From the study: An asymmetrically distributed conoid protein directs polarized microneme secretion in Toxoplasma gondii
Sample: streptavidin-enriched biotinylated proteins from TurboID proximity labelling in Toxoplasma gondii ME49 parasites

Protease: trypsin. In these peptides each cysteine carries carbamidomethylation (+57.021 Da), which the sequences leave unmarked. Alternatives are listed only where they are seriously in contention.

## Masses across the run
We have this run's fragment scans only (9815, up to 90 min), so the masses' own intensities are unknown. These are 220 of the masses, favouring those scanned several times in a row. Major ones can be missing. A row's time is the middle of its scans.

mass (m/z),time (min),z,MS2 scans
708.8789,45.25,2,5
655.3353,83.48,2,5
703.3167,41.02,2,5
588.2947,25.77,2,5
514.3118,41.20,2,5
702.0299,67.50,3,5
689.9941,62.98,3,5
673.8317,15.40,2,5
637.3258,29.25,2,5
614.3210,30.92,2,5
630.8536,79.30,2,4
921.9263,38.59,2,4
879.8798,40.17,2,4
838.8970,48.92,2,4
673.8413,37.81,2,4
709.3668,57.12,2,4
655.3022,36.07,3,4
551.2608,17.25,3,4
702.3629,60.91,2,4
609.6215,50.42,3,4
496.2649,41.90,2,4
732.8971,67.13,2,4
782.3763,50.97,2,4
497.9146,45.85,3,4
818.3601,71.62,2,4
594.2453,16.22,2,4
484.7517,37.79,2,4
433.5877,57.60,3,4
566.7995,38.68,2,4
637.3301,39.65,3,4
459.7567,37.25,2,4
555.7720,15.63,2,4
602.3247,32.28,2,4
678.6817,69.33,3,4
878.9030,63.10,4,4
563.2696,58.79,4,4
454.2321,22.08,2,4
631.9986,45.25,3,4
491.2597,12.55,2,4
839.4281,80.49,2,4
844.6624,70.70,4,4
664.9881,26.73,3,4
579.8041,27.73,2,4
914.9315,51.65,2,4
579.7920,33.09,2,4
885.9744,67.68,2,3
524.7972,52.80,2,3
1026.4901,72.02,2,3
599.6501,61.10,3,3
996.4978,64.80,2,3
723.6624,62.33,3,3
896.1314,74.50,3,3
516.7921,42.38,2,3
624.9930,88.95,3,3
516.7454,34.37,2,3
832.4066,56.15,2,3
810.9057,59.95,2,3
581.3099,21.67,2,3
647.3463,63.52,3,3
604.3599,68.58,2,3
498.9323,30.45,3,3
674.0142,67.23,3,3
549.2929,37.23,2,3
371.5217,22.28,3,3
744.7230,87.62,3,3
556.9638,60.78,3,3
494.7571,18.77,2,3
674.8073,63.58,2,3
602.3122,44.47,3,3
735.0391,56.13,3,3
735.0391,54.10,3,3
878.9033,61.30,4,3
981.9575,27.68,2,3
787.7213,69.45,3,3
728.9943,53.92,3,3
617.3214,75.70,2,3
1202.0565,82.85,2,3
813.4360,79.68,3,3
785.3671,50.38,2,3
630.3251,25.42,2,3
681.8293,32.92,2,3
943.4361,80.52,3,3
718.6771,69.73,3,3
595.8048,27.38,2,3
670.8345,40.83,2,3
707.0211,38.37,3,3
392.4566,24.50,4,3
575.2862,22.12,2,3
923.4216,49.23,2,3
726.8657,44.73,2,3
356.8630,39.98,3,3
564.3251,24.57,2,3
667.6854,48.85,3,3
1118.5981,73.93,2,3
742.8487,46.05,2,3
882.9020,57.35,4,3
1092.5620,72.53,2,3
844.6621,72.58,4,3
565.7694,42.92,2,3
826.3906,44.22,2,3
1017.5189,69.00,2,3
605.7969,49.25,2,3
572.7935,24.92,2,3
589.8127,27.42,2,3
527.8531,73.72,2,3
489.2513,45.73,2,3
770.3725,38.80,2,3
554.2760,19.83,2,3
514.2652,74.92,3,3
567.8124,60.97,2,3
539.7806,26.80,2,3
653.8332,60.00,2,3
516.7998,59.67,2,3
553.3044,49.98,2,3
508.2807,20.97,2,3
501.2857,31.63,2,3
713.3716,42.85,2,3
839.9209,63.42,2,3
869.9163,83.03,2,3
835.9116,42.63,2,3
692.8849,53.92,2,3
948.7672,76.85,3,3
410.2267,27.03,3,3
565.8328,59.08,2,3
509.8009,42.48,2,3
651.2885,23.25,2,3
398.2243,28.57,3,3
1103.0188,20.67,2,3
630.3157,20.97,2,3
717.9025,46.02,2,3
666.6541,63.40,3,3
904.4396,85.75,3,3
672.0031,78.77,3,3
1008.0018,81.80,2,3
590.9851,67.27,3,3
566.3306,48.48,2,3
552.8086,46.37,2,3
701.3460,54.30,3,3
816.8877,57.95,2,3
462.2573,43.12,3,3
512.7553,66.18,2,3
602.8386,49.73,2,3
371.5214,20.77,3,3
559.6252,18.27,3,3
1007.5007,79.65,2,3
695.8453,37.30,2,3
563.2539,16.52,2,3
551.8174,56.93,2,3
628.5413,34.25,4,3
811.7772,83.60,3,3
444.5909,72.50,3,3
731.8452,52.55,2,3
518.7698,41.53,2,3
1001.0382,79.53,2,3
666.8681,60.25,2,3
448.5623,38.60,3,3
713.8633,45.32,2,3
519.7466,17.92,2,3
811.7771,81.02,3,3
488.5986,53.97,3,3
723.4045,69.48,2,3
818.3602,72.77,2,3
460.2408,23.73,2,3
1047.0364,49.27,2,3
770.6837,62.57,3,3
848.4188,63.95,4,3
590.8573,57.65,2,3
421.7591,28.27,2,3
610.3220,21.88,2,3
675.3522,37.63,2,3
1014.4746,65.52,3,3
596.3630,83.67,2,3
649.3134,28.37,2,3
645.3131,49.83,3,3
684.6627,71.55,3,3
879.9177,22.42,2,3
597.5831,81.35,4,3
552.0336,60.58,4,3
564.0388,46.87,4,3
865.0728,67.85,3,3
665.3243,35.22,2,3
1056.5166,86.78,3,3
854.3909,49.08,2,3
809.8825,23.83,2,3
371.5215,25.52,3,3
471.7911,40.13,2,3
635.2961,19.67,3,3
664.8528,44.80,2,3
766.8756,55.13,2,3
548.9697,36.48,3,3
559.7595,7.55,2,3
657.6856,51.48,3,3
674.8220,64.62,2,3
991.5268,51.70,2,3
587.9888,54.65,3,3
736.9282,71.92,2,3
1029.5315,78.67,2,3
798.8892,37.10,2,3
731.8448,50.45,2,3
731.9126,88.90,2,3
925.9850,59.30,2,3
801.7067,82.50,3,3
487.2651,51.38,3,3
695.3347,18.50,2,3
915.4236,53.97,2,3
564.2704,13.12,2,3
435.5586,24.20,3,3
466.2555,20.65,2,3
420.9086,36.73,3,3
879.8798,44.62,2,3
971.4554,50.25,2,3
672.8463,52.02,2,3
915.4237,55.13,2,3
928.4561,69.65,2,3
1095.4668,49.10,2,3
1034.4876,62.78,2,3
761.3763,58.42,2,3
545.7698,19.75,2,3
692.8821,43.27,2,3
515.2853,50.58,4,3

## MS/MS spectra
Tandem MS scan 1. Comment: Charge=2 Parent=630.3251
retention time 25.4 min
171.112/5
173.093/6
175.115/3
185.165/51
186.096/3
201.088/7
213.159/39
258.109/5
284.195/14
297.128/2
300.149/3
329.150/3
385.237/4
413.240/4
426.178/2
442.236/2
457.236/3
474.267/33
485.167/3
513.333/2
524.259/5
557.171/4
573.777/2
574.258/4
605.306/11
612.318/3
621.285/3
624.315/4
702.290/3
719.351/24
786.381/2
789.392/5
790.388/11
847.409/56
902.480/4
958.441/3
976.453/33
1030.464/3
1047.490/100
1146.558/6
Assignments:
int. VA 171.112
int. AE-CO 173.093
a2 185.165
int. AE 201.088
b2 213.159
int. AEG 258.109
b3 284.195
b4 413.240
y4-NH3 457.236
y4 474.267
y11²⁺ 573.777
y5 605.306
y6 719.351
b8 786.381
y7 790.388
y8 847.409
y9-H2O 958.441
y9 976.453
y10-NH3 1030.464
y10 1047.490
y11 1146.558
Possible peptides:
  IVAEGANMPTTR (0.99)

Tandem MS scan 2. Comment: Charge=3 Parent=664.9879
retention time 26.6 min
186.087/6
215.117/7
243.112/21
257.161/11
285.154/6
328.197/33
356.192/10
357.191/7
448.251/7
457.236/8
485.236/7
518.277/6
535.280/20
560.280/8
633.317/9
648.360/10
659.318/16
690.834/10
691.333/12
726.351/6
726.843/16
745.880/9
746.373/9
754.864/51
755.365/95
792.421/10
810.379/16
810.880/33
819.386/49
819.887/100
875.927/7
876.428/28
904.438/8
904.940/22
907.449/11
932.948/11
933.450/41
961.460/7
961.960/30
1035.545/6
Assignments:
b3 186.087
b4 243.112
y2-NH3 257.161
int. GGGL 285.154
a5 328.197
b5 356.192
y4 448.251
b6 485.236
y10²⁺ 518.277
y5 535.280
y12²⁺ 633.317
p-NH3³⁺ 659.318
y13²⁺ 690.834
y13²⁺+i 691.333
y14²⁺ 726.351
y15²⁺ 754.864
y8 792.421
y16-H2O²⁺ 810.379
y16²⁺ 819.386
y17²⁺ 875.927
y18²⁺ 904.438
y9 907.449
y19²⁺ 932.948
y20²⁺ 961.460
y10 1035.545
Possible peptides:
  AGGGLEGADTEKDGSLSSSVR (0.99)

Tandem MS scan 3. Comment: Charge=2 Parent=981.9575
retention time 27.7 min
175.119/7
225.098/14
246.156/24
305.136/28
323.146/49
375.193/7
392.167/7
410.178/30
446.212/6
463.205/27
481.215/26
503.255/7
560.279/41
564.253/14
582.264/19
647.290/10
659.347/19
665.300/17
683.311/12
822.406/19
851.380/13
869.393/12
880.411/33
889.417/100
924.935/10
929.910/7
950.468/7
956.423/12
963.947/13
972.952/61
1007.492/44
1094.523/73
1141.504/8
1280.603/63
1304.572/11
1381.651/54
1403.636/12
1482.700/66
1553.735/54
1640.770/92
Assignments:
y1 175.119
int. HS 225.098
y2 246.156
b3-H2O 305.136
b3 323.146
b4-H2O 392.167
b4 410.178
b5-H2O 463.205
b5 481.215
y5 503.255
y6 560.279
b6-H2O 564.253
b6 582.264
y7 659.347
b7-H2O 665.300
b7 683.311
y8 822.406
b8-H2O 851.380
b8 869.393
y17-H2O²⁺ 880.411
y17²⁺ 889.417
y18²⁺ 924.935
y9 950.468
b9 956.423
p-H2O²⁺ 972.952
y10 1007.492
y11 1094.523
b11 1141.504
y12 1280.603
b12 1304.572
y13 1381.651
b13 1403.636
y14 1482.700
y15 1553.735
y16 1640.770
Possible peptides:
  NAHSATTWSGQYVGGAEAR (0.99)

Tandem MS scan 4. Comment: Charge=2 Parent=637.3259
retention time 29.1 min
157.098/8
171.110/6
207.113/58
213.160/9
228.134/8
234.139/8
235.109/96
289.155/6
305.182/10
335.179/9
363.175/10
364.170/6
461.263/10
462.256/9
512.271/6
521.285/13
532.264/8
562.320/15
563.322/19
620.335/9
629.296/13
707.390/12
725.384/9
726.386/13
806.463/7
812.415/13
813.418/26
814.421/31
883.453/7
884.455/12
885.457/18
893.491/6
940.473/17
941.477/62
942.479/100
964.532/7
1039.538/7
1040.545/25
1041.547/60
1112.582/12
Assignments:
a2 207.113
int. AVG 228.134
b2 235.109
y3 305.182
y6 562.320
y7 725.384
y8 812.415
y9 883.453
y10 940.473
y11 1039.538
Possible peptides:
  YAVGASYTGVASK (0.99)

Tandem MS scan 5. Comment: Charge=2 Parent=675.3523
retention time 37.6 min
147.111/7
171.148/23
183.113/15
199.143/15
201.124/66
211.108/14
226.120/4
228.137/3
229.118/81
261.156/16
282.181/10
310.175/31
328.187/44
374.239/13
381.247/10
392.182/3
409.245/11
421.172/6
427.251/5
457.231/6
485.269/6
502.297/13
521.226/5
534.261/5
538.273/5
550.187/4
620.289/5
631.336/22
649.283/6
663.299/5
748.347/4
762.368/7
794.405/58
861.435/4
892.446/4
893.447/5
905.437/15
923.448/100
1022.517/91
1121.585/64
Assignments:
y1 147.111
int. VV-CO 171.148
int. VV 199.143
a2 201.124
b2-H2O 211.108
b2 229.118
y2 261.156
b3-H2O 310.175
b3 328.187
y3 374.239
int. VEY 392.182
b4-H2O 409.245
int. YEQ 421.172
b4 427.251
y4-NH3 485.269
y4 502.297
int. VEYE 521.226
y5 631.336
y6 794.405
y7-H2O 905.437
y7 923.448
y8 1022.517
y9 1121.585
Possible peptides:
  EVVVEYEQLNK (0.99)

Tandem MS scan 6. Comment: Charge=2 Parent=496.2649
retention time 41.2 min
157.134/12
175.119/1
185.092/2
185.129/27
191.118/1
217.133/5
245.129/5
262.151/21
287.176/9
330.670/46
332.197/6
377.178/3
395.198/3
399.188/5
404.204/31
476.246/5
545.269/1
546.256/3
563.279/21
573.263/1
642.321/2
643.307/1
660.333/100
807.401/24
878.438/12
Assignments:
a2 157.134
y1 175.119
int. PS 185.092
b2 185.129
int. FP-CO 217.133
int. FP 245.129
y2 262.151
y6²⁺ 330.670
b3 332.197
y3 377.178
y7-H2O²⁺ 395.198
int. PSVD 399.188
y7²⁺ 404.204
y4 476.246
y5-H2O 545.269
y5-NH3 546.256
y5 563.279
y6-H2O 642.321
y6-NH3 643.307
y6 660.333
y7 807.401
y8 878.438
Possible peptides:
  LAFPSVDSR (0.99)

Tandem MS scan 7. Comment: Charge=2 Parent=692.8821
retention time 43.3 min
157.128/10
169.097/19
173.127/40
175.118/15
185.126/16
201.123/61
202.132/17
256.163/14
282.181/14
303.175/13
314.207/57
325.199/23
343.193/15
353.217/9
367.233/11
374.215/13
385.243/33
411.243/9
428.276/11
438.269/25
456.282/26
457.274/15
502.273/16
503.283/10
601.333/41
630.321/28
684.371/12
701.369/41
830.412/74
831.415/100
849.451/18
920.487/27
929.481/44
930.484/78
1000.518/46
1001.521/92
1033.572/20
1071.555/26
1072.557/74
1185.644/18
Assignments:
a2 173.127
y1 175.118
b2 201.123
y2 303.175
b3 314.207
b4-H2O 367.233
y3 374.215
b4 385.243
b5-H2O 438.269
b5 456.282
y4 502.273
p-NH3²⁺ 684.371
y6 701.369
y7 830.412
y8 929.481
y9 1000.518
y10 1071.555
Possible peptides:
  SLLAAVEAQQAQR (0.99)

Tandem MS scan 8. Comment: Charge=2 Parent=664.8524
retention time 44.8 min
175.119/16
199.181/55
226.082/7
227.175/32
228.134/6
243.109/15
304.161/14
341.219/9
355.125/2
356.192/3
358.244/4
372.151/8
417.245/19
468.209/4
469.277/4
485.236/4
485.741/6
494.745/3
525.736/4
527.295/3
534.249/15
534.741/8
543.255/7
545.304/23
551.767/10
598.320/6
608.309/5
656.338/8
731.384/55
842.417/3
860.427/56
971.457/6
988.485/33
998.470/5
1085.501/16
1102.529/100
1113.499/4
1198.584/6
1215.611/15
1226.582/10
Assignments:
y1 175.119
a2 199.181
b2 227.175
int. LN 228.134
int. NQ 243.109
y2 304.161
b3 341.219
int. LNQ 356.192
int. NQE 372.151
y3 417.245
b4 469.277
int. LNQE 485.236
y7-H2O²⁺ 485.741
y7²⁺ 494.745
y4-H2O 527.295
y8-NH3²⁺ 543.255
y4 545.304
y8²⁺ 551.767
b5 598.320
y9²⁺ 608.309
p-NH3²⁺ 656.338
y5 731.384
y6-H2O 842.417
y6 860.427
y7-NH3 971.457
y7 988.485
y8-NH3 1085.501
y8 1102.529
y9-NH3 1198.584
y9 1215.611
Possible peptides:
  ILNQEWQLER (0.99)

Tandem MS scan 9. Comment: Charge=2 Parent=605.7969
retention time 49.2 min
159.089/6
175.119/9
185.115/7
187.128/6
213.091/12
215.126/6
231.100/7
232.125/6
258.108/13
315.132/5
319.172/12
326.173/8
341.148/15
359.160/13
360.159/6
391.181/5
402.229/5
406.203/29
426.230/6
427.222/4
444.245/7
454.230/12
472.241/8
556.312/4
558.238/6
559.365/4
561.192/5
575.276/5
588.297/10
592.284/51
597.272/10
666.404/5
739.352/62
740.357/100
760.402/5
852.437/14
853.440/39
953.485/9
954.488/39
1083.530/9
Assignments:
immonium W 159.089
y1 175.119
int. ET 231.100
b3 258.108
y3 319.172
b4-H2O 341.148
b4 359.160
y4 406.203
a5 444.245
b5-H2O 454.230
b5 472.241
y5 592.284
y6 739.352
y7 852.437
y8 953.485
Possible peptides:
  GAETLFWSSGR (0.99)

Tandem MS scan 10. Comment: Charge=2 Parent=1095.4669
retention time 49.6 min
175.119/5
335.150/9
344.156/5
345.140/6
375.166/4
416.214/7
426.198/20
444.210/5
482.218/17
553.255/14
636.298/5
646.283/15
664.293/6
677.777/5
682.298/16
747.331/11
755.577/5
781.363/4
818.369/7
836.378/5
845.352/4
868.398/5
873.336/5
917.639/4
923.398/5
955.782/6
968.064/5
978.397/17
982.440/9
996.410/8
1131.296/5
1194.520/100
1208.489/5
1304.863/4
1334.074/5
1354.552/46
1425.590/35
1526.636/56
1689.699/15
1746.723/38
Assignments:
y1 175.119
y2 335.150
b4 345.140
a5 416.214
b5-H2O 426.198
b5 444.210
y3 482.218
y4 553.255
a7 636.298
b7-H2O 646.283
b7 664.293
y11²⁺ 677.777
y5 682.298
b8-H2O 747.331
y6 781.363
b9-H2O 818.369
b9 836.378
y14²⁺ 845.352
y7 868.398
y16²⁺ 923.398
b10-H2O 978.397
y8 982.440
b10 996.410
y10 1194.520
b12 1208.489
y11 1354.552
y12 1425.590
y13 1526.636
y14 1689.699
y15 1746.723
Possible peptides:
  GTN[+0.9840]AVGYTACPDNSVEAFCR (0.95)

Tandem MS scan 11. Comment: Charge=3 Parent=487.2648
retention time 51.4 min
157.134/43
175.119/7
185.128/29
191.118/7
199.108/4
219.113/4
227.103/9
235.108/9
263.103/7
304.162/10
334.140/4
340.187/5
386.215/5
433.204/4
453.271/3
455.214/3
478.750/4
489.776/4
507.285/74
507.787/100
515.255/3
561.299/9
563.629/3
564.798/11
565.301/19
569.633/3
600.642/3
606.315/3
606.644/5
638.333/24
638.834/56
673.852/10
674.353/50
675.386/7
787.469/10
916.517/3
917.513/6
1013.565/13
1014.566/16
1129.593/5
Assignments:
a2 157.134
y1 175.119
b2 185.128
int. AF-CO 191.118
int. PE-CO 199.108
int. AF 219.113
int. PE 227.103
int. FD-CO 235.108
int. FD 263.103
y2 304.162
int. AFD 334.140
int. PEL 340.187
y3 433.204
int. PELL 453.271
int. DPEL 455.214
y8²⁺ 507.285
y4 561.299
y9²⁺ 564.798
y10²⁺ 638.333
y11²⁺ 673.852
y6 787.469
y7 916.517
y8 1013.565
y8+i 1014.566
Possible peptides:
  LAFDPELLKEER (0.99)

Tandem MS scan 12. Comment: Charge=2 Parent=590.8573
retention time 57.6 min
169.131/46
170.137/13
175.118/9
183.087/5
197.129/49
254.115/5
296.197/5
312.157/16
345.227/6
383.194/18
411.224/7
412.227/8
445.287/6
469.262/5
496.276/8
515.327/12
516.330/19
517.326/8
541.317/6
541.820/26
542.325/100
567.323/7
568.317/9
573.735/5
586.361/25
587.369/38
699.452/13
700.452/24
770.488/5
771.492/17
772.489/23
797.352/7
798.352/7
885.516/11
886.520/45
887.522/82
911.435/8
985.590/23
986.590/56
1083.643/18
Assignments:
a2 169.131
y1 175.118
b2 197.129
b3 296.197
int. PVD 312.157
y3 345.227
int. PVDA 383.194
b4 411.224
int. PVDAL 496.276
y5 515.327
y11²⁺ 541.317
y6 586.361
y7 699.452
y8 770.488
y9 885.516
Possible peptides:
  VPVDALAAVVAR (0.99)

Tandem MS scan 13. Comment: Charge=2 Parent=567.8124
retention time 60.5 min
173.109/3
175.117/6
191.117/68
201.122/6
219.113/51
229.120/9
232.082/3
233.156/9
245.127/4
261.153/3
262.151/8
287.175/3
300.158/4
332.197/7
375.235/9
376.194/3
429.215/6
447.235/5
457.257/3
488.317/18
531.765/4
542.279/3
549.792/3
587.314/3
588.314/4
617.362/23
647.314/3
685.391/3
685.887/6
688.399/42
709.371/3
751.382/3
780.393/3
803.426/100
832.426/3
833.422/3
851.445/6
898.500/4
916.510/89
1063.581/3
Assignments:
y1 175.117
a2 191.117
int. LS 201.122
b2 219.113
int. LD 229.120
y2-NH3 245.127
y2 262.151
int. LDA 300.158
b3 332.197
y3 375.235
b4-H2O 429.215
y4 488.317
y5 617.362
y6 688.399
y7 803.426
y8-H2O 898.500
y8 916.510
y9 1063.581
Possible peptides:
  AFLDAELLSR (0.99)

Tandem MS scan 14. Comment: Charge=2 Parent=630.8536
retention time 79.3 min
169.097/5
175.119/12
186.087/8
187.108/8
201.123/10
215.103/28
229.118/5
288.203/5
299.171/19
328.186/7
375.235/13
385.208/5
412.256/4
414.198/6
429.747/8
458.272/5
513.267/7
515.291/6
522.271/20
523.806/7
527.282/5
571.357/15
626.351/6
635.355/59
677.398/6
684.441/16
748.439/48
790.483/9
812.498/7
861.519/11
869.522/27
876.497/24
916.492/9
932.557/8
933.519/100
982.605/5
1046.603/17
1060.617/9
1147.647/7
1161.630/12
Assignments:
y1 175.119
int. GQ 186.087
a2 187.108
int. SI 201.123
b2 215.103
int. DI 229.118
y2 288.203
int. IGQ 299.171
b3 328.186
y3 375.235
b4 385.208
int. IGQI 412.256
int. DIGQ 414.198
y7-H2O²⁺ 429.747
y4-CH4SO 458.272
b5 513.267
y9-NH3²⁺ 515.291
y4 522.271
y9²⁺ 523.806
y5-CH4SO 571.357
b6 626.351
y5 635.355
y6-CH4SO 684.441
y6 748.439
y7-CH4SO 812.498
y8-CH4SO 869.522
y7 876.497
y8-NH3 916.492
y8 933.519
y9-CH4SO 982.605
y9 1046.603
y10 1161.630
Possible peptides:
  VDIGQILM[+15.9949]SIR (0.99)

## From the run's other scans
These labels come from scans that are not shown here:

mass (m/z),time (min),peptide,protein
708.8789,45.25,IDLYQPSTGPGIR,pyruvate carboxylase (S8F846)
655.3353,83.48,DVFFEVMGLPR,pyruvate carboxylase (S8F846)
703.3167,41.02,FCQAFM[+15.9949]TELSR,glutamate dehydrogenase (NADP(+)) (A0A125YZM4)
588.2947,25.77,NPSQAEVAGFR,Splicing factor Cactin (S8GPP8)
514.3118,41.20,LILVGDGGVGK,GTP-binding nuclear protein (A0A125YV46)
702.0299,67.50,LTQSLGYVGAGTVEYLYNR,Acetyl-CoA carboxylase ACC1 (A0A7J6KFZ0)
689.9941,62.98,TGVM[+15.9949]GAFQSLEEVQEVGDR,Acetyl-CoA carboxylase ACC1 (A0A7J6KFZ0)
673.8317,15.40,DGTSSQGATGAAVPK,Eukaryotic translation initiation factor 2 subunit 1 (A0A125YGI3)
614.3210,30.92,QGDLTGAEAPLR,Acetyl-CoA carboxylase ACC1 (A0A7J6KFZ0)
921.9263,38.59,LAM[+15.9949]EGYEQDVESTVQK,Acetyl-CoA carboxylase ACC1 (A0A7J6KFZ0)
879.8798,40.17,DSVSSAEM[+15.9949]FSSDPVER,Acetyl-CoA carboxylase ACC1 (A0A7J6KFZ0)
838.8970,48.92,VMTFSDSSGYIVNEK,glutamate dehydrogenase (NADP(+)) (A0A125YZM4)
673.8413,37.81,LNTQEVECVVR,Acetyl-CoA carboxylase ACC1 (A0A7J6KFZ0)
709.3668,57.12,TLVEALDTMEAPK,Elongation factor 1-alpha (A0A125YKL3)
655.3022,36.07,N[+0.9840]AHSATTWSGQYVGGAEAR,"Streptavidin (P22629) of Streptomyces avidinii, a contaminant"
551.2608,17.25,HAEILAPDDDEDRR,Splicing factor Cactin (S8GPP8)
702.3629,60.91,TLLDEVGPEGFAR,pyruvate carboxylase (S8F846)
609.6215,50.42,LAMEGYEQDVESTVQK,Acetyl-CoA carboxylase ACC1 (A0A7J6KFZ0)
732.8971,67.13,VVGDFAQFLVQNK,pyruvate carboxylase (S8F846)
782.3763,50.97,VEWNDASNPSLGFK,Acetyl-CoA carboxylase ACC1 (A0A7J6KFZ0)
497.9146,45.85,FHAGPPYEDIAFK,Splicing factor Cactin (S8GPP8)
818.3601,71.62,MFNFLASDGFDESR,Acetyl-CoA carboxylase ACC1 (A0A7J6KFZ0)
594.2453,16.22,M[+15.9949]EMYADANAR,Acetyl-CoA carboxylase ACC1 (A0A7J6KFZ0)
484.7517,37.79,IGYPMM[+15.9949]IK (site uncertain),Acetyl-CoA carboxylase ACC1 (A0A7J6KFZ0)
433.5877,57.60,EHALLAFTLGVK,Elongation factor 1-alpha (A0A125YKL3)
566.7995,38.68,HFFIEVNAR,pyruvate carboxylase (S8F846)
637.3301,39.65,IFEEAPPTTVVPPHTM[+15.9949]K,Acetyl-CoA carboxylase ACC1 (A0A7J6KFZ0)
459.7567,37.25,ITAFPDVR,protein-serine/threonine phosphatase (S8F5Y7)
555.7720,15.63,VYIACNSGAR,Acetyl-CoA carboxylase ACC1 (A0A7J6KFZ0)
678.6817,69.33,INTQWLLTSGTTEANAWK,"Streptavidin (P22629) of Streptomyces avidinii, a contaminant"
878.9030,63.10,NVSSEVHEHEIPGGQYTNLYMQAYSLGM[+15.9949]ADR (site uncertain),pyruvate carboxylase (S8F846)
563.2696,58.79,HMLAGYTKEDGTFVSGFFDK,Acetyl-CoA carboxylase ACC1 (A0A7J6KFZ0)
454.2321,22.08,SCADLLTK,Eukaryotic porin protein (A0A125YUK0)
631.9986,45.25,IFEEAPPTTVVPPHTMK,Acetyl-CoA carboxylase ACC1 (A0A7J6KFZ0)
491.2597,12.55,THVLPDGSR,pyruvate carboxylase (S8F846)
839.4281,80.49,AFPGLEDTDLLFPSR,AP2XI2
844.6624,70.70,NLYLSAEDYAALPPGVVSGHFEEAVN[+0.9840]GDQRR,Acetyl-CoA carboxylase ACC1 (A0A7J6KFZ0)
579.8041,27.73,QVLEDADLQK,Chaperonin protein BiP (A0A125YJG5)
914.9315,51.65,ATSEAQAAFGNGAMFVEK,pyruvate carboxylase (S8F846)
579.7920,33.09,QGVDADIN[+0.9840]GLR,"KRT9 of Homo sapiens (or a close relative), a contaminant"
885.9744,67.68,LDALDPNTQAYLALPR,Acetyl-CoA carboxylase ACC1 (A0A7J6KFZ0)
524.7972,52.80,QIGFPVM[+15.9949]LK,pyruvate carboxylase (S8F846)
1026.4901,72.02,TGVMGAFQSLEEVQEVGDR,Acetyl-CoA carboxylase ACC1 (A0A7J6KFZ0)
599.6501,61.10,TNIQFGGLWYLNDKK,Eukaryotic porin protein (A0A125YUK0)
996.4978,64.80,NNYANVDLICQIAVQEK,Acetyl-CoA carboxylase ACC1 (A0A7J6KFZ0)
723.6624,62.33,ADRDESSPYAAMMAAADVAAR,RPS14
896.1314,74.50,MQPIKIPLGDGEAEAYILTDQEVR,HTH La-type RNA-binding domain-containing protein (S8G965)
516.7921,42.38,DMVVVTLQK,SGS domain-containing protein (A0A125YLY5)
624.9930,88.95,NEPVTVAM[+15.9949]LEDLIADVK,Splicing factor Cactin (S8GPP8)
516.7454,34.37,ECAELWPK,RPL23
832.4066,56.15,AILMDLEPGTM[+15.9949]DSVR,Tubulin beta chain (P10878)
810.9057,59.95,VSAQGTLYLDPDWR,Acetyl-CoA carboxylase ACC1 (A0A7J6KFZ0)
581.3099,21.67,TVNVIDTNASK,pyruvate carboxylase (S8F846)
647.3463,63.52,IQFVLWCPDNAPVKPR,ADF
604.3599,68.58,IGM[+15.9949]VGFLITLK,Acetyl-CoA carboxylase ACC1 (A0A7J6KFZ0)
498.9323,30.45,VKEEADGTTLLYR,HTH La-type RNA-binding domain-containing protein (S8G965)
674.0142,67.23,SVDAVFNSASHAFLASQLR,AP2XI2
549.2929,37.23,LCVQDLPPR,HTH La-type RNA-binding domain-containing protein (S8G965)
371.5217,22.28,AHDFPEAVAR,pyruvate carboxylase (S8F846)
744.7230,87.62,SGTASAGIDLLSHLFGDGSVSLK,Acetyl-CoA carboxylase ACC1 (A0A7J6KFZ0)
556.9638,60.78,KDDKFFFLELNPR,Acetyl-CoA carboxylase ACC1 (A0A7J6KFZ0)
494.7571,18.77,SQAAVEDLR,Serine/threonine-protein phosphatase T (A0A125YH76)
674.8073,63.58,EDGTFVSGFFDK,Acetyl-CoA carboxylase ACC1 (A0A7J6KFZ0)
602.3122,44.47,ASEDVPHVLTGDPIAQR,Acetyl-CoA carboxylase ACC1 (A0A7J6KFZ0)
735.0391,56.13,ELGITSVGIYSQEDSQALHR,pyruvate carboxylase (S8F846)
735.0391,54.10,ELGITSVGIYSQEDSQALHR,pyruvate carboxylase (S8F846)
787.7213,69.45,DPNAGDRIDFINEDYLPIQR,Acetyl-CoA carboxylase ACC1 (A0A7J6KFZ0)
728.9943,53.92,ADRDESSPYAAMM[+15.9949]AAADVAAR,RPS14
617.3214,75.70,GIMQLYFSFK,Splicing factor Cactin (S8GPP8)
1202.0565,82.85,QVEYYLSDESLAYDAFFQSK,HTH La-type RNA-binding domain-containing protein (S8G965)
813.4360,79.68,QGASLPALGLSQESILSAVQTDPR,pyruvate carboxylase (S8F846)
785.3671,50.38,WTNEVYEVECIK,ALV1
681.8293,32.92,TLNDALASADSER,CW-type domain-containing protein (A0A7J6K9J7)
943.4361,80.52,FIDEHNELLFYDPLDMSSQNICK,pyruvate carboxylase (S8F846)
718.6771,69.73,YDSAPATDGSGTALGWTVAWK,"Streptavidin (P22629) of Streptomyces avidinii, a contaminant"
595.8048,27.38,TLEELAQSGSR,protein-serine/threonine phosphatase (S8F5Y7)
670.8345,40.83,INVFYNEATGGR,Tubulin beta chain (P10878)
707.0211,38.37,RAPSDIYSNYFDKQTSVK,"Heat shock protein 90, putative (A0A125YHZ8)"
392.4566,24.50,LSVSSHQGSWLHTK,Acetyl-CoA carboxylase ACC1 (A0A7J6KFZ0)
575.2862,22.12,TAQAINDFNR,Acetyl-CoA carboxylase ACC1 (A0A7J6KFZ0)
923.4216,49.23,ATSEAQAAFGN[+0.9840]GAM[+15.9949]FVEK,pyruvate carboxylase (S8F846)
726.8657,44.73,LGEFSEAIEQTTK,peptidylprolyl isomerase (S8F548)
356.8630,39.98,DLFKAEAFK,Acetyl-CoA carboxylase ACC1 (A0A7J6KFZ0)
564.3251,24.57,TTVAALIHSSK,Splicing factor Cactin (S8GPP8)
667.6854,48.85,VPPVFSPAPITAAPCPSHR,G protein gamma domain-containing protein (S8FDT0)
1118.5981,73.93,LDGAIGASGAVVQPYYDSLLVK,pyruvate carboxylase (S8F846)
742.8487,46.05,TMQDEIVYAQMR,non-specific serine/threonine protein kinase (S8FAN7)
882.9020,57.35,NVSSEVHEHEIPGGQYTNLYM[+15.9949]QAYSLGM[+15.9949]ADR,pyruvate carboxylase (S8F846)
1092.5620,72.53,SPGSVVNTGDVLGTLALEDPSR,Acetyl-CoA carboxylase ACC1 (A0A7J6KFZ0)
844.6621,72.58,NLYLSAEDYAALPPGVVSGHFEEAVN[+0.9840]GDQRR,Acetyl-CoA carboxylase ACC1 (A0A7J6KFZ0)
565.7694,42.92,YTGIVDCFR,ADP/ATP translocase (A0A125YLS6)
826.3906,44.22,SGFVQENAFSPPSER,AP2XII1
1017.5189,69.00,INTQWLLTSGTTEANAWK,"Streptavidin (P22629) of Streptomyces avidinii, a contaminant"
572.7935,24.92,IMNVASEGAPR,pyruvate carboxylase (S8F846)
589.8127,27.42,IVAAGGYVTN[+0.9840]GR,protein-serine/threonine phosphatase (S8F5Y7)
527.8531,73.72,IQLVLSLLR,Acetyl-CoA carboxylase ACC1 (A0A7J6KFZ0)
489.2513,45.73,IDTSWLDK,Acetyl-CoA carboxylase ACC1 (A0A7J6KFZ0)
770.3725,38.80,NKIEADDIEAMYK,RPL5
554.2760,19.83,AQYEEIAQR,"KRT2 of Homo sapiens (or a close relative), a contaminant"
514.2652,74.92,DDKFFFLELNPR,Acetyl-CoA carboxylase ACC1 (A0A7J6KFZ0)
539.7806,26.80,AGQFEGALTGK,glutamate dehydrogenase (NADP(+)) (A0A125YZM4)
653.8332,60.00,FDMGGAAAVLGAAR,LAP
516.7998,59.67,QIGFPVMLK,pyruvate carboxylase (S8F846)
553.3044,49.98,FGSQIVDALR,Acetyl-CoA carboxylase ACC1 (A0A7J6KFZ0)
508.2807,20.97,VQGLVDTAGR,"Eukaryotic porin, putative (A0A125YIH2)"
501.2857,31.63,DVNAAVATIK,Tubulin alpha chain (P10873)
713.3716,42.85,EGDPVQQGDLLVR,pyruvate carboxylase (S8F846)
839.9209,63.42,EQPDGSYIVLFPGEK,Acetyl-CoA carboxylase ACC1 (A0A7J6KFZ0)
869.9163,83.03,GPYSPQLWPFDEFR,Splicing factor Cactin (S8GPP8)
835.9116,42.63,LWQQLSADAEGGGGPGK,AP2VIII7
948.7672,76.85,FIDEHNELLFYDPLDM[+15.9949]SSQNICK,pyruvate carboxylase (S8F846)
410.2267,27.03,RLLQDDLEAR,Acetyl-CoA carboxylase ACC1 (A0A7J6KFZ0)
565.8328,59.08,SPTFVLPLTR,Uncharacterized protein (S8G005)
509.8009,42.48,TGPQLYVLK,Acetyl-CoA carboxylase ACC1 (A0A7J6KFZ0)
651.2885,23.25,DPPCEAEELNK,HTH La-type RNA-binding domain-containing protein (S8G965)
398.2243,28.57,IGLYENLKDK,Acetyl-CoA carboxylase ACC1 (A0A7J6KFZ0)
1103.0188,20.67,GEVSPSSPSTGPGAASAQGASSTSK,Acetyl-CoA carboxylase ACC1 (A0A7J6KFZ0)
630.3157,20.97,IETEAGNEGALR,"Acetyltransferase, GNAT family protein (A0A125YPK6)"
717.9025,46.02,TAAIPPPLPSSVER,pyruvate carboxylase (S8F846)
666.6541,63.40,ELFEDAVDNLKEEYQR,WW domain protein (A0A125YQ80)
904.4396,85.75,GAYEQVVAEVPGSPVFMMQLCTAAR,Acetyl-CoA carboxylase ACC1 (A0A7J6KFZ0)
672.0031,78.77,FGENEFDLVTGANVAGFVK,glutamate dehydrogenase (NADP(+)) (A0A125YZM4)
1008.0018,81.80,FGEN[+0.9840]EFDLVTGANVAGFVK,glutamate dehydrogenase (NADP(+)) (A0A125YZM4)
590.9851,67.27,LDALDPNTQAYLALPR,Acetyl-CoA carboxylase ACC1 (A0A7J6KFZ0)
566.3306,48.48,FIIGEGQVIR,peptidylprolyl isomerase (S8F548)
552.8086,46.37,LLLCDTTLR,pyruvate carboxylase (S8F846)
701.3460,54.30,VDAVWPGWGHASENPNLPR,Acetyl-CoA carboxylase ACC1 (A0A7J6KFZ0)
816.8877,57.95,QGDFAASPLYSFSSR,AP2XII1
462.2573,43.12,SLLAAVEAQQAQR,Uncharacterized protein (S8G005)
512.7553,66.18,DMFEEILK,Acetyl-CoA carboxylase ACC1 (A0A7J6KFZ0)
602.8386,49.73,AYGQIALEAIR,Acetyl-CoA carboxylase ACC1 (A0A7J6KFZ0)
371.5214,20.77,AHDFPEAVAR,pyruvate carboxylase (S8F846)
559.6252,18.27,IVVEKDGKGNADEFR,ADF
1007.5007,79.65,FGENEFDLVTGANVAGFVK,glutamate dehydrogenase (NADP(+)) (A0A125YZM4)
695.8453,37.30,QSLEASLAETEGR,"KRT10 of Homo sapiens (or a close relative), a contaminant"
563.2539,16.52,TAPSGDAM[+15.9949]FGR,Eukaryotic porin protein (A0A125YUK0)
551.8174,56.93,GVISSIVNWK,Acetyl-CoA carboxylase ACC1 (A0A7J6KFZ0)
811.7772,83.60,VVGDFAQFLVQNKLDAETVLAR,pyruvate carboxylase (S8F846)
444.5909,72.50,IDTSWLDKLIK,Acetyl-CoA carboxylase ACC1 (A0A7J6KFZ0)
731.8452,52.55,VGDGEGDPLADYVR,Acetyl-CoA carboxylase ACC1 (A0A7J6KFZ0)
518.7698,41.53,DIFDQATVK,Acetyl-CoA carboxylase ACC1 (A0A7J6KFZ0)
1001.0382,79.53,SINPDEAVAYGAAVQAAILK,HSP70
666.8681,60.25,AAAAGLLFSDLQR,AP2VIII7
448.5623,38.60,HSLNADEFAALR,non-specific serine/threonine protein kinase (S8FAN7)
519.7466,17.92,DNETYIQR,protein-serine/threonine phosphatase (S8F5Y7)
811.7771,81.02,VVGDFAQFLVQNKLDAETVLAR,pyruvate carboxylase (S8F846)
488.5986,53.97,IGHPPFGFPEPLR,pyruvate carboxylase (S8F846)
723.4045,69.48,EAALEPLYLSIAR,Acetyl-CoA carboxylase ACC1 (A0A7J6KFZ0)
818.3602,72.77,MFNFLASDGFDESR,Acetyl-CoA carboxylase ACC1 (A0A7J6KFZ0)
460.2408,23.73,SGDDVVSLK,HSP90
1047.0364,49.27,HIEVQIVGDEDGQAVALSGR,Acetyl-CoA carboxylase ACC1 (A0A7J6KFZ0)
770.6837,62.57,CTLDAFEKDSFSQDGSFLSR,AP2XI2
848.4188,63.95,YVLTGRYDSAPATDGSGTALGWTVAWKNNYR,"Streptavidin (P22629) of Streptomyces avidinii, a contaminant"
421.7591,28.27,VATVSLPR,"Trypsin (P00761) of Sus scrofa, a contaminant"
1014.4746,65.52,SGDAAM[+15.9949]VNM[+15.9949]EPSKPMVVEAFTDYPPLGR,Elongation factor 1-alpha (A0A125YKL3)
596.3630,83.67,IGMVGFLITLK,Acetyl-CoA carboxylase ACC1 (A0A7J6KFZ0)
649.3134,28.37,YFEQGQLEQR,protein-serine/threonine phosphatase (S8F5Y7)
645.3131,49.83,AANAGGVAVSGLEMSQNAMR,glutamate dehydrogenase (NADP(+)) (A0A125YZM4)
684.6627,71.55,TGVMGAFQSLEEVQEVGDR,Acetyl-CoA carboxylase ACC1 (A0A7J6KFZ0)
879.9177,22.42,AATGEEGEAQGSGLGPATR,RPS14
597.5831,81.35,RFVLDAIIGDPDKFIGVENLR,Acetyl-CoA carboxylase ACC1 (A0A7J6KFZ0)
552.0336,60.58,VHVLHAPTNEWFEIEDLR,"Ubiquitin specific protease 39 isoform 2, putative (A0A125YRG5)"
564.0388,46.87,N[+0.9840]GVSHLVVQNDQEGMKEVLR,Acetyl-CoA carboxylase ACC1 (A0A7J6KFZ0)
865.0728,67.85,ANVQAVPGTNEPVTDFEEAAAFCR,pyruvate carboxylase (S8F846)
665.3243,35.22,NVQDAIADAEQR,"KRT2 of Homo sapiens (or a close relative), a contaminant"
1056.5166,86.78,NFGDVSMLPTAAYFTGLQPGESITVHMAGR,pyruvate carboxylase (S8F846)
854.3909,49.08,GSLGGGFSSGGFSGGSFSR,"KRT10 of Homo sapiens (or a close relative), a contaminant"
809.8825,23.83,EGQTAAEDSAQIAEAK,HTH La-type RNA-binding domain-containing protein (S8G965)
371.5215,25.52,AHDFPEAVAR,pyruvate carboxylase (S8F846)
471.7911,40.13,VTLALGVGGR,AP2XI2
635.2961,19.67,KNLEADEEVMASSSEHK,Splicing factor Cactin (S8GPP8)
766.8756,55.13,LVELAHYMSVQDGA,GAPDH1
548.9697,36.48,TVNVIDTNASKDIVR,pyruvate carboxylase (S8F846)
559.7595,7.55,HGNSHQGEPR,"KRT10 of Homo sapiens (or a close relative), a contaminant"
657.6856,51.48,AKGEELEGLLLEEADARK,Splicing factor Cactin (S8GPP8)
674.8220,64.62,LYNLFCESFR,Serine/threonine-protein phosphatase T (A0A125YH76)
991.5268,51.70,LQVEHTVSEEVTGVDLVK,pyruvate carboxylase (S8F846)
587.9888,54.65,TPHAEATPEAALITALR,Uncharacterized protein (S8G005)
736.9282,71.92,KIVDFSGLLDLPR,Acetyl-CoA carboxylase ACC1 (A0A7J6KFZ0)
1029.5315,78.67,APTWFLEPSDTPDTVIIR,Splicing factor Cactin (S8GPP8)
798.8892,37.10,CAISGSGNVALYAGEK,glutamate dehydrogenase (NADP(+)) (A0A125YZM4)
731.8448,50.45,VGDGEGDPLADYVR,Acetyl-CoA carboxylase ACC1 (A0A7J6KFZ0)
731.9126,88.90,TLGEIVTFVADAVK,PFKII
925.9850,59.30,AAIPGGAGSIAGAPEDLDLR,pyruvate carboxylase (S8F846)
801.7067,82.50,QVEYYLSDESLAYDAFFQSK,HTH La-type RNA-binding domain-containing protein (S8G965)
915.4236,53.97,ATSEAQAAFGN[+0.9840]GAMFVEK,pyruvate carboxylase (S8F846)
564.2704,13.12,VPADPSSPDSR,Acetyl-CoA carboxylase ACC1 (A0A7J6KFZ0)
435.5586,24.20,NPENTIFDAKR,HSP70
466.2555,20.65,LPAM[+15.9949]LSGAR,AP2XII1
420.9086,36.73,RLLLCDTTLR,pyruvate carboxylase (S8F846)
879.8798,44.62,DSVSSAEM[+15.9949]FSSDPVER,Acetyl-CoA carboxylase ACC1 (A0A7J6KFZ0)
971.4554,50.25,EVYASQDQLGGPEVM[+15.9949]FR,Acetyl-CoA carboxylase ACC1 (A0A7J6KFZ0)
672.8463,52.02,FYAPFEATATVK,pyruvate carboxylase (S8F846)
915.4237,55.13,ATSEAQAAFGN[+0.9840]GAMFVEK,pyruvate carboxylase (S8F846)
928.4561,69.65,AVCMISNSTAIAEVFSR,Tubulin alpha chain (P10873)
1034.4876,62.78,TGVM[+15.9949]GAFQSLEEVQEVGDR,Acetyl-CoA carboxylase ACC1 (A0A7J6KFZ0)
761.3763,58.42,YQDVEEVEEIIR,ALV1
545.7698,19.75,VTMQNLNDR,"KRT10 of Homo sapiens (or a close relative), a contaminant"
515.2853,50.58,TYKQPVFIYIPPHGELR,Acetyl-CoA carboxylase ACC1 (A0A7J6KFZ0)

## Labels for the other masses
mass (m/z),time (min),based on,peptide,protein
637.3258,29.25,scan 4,YAVGASYTGVASK,Eukaryotic porin protein (A0A125YUK0)
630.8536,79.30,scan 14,VDIGQILM[+15.9949]SIR,RPL10
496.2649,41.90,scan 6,LAFPSVDSR,Acetyl-CoA carboxylase ACC1 (A0A7J6KFZ0)
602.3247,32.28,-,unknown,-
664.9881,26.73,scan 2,AGGGLEGADTEKDGSLSSSVR,AP2XI2
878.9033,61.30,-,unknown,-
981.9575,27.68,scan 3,NAHSATTWSGQYVGGAEAR,"Streptavidin (P22629) of Streptomyces avidinii, a contaminant"
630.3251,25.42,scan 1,IVAEGANMPTTR,glutamate dehydrogenase (NADP(+)) (A0A125YZM4)
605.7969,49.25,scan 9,GAETLFWSSGR,AP2XII1
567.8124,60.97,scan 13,AFLDAELLSR,Uncharacterized protein (S8F8B7)
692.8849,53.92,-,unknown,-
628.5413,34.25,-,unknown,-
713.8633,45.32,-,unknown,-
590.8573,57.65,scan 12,VPVDALAAVVAR,CW-type domain-containing protein (A0A7J6K9J7)
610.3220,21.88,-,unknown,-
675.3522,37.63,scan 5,EVVVEYEQLNK,HSP90
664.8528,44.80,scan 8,ILNQEWQLER,Splicing factor Cactin (S8GPP8)
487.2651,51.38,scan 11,LAFDPELLKEER,ENTH domain-containing protein (S8EZH1)
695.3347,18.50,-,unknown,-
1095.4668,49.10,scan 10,GTN[+0.9840]AVGYTACPDNSVEAFCR,pyruvate carboxylase (S8F846)
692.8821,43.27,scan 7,SLLAAVEAQQAQR,Uncharacterized protein (S8G005)

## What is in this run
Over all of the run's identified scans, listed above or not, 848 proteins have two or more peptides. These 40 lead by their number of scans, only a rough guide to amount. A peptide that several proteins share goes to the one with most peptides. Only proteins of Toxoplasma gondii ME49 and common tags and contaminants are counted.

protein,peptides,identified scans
"Acetyl-CoA carboxylase ACC1 (TGRH88_000360, A0A7J6KFZ0)",186,902
"pyruvate carboxylase (TGME49_284190, S8F846)",64,416
"Streptavidin (P22629, Streptomyces avidinii), a common contaminant",9,183
"AP2 domain transcription factor AP2XI-2 (AP2XI2, A0A125YJB8)",89,152
"Splicing factor Cactin (TGME49_244380, S8GPP8)",58,140
"AP2 domain transcription factor AP2XII-1 (AP2XII1, S8EQW3)",78,118
"Elongation factor 1-alpha (TGME49_286420, A0A125YKL3)",33,113
"HTH La-type RNA-binding domain-containing protein (TGME49_268950, S8G965)",39,88
"glutamate dehydrogenase (NADP(+)) (TGME49_293180, A0A125YZM4)",30,85
"Chaperonin protein BiP (TGME49_311720, A0A125YJG5)",41,71
"Keratin, type II cytoskeletal 2 epidermal (KRT2, P35908, Homo sapiens), a common contaminant",37,67
"Uncharacterized protein (TGME49_245560, S8G005)",41,61
"Heat shock protein 90, putative (TGME49_244560, A0A125YHZ8)",35,61
"Heat shock protein HSP90 (HSP90, A0A125YVB7)",35,58
"Chorein N-terminal domain-containing protein (TGME49_291180, S8F0C5)",53,55
"Transmembrane protein (TGME49_311230, A0A125YPQ0)",41,54
"non-specific serine/threonine protein kinase (TGME49_253440, S8FAN7)",28,53
"Keratin, type II cytoskeletal 1 (KRT1, P04264, Homo sapiens), a common contaminant",32,52
"protein-serine/threonine phosphatase (TGME49_232340, S8F5Y7)",25,51
"Keratin, type I cytoskeletal 10 (KRT10, P13645, Homo sapiens), a common contaminant",24,51
"peptidylprolyl isomerase (TGME49_283850, S8F548)",26,50
"Heat shock protein HSP70 (HSP70, A0A125YXI9)",31,48
"Heat shock protein HSP60 (HSP60, A0A125YNH2)",25,47
Tubulin beta chain (P10878),28,46
"RNA helicase (TGME49_250770, A0A125YLG2)",24,46
"Eukaryotic porin protein (TGME49_263300, A0A125YUK0)",19,46
"Ubiquitin specific protease 39 isoform 2, putative (TGME49_294360, A0A125YRG5)",24,42
"Uncharacterized protein (TGME49_209500, S8GKG9)",37,38
"Serine/threonine-protein phosphatase T (TGME49_312200, A0A125YH76)",21,37
"AP2 domain transcription factor AP2VIII-7 (AP2VIII7, S8F0Y8)",19,37
"GTP-binding nuclear protein (TGME49_248340, A0A125YV46)",15,36
"CW-type domain-containing protein (TGRH88_028380, A0A7J6K9J7)",25,35
"PLU-1 family protein (TGME49_253750, S8F7G4)",31,34
"Glucose-6-phosphate 1-dehydrogenase (TGME49_294200, A0A125YWK7)",22,33
"ADP/ATP translocase (TGME49_249900, A0A125YLS6)",15,32
"Uncharacterized protein (TGME49_230340, S8GB40)",27,31
"Acetyl-coenzyme A synthetase (TGME49_266640, A0A125YT21)",22,31
"Alveolin domain containing intermediate filament IMC1 (ALV1, A0A125YFV7)",19,31
"Keratin, type I cytoskeletal 9 (KRT9, P35527, Homo sapiens), a common contaminant",18,31
"Myosin F (TGME49_278870, A0A125YRU2)",27,30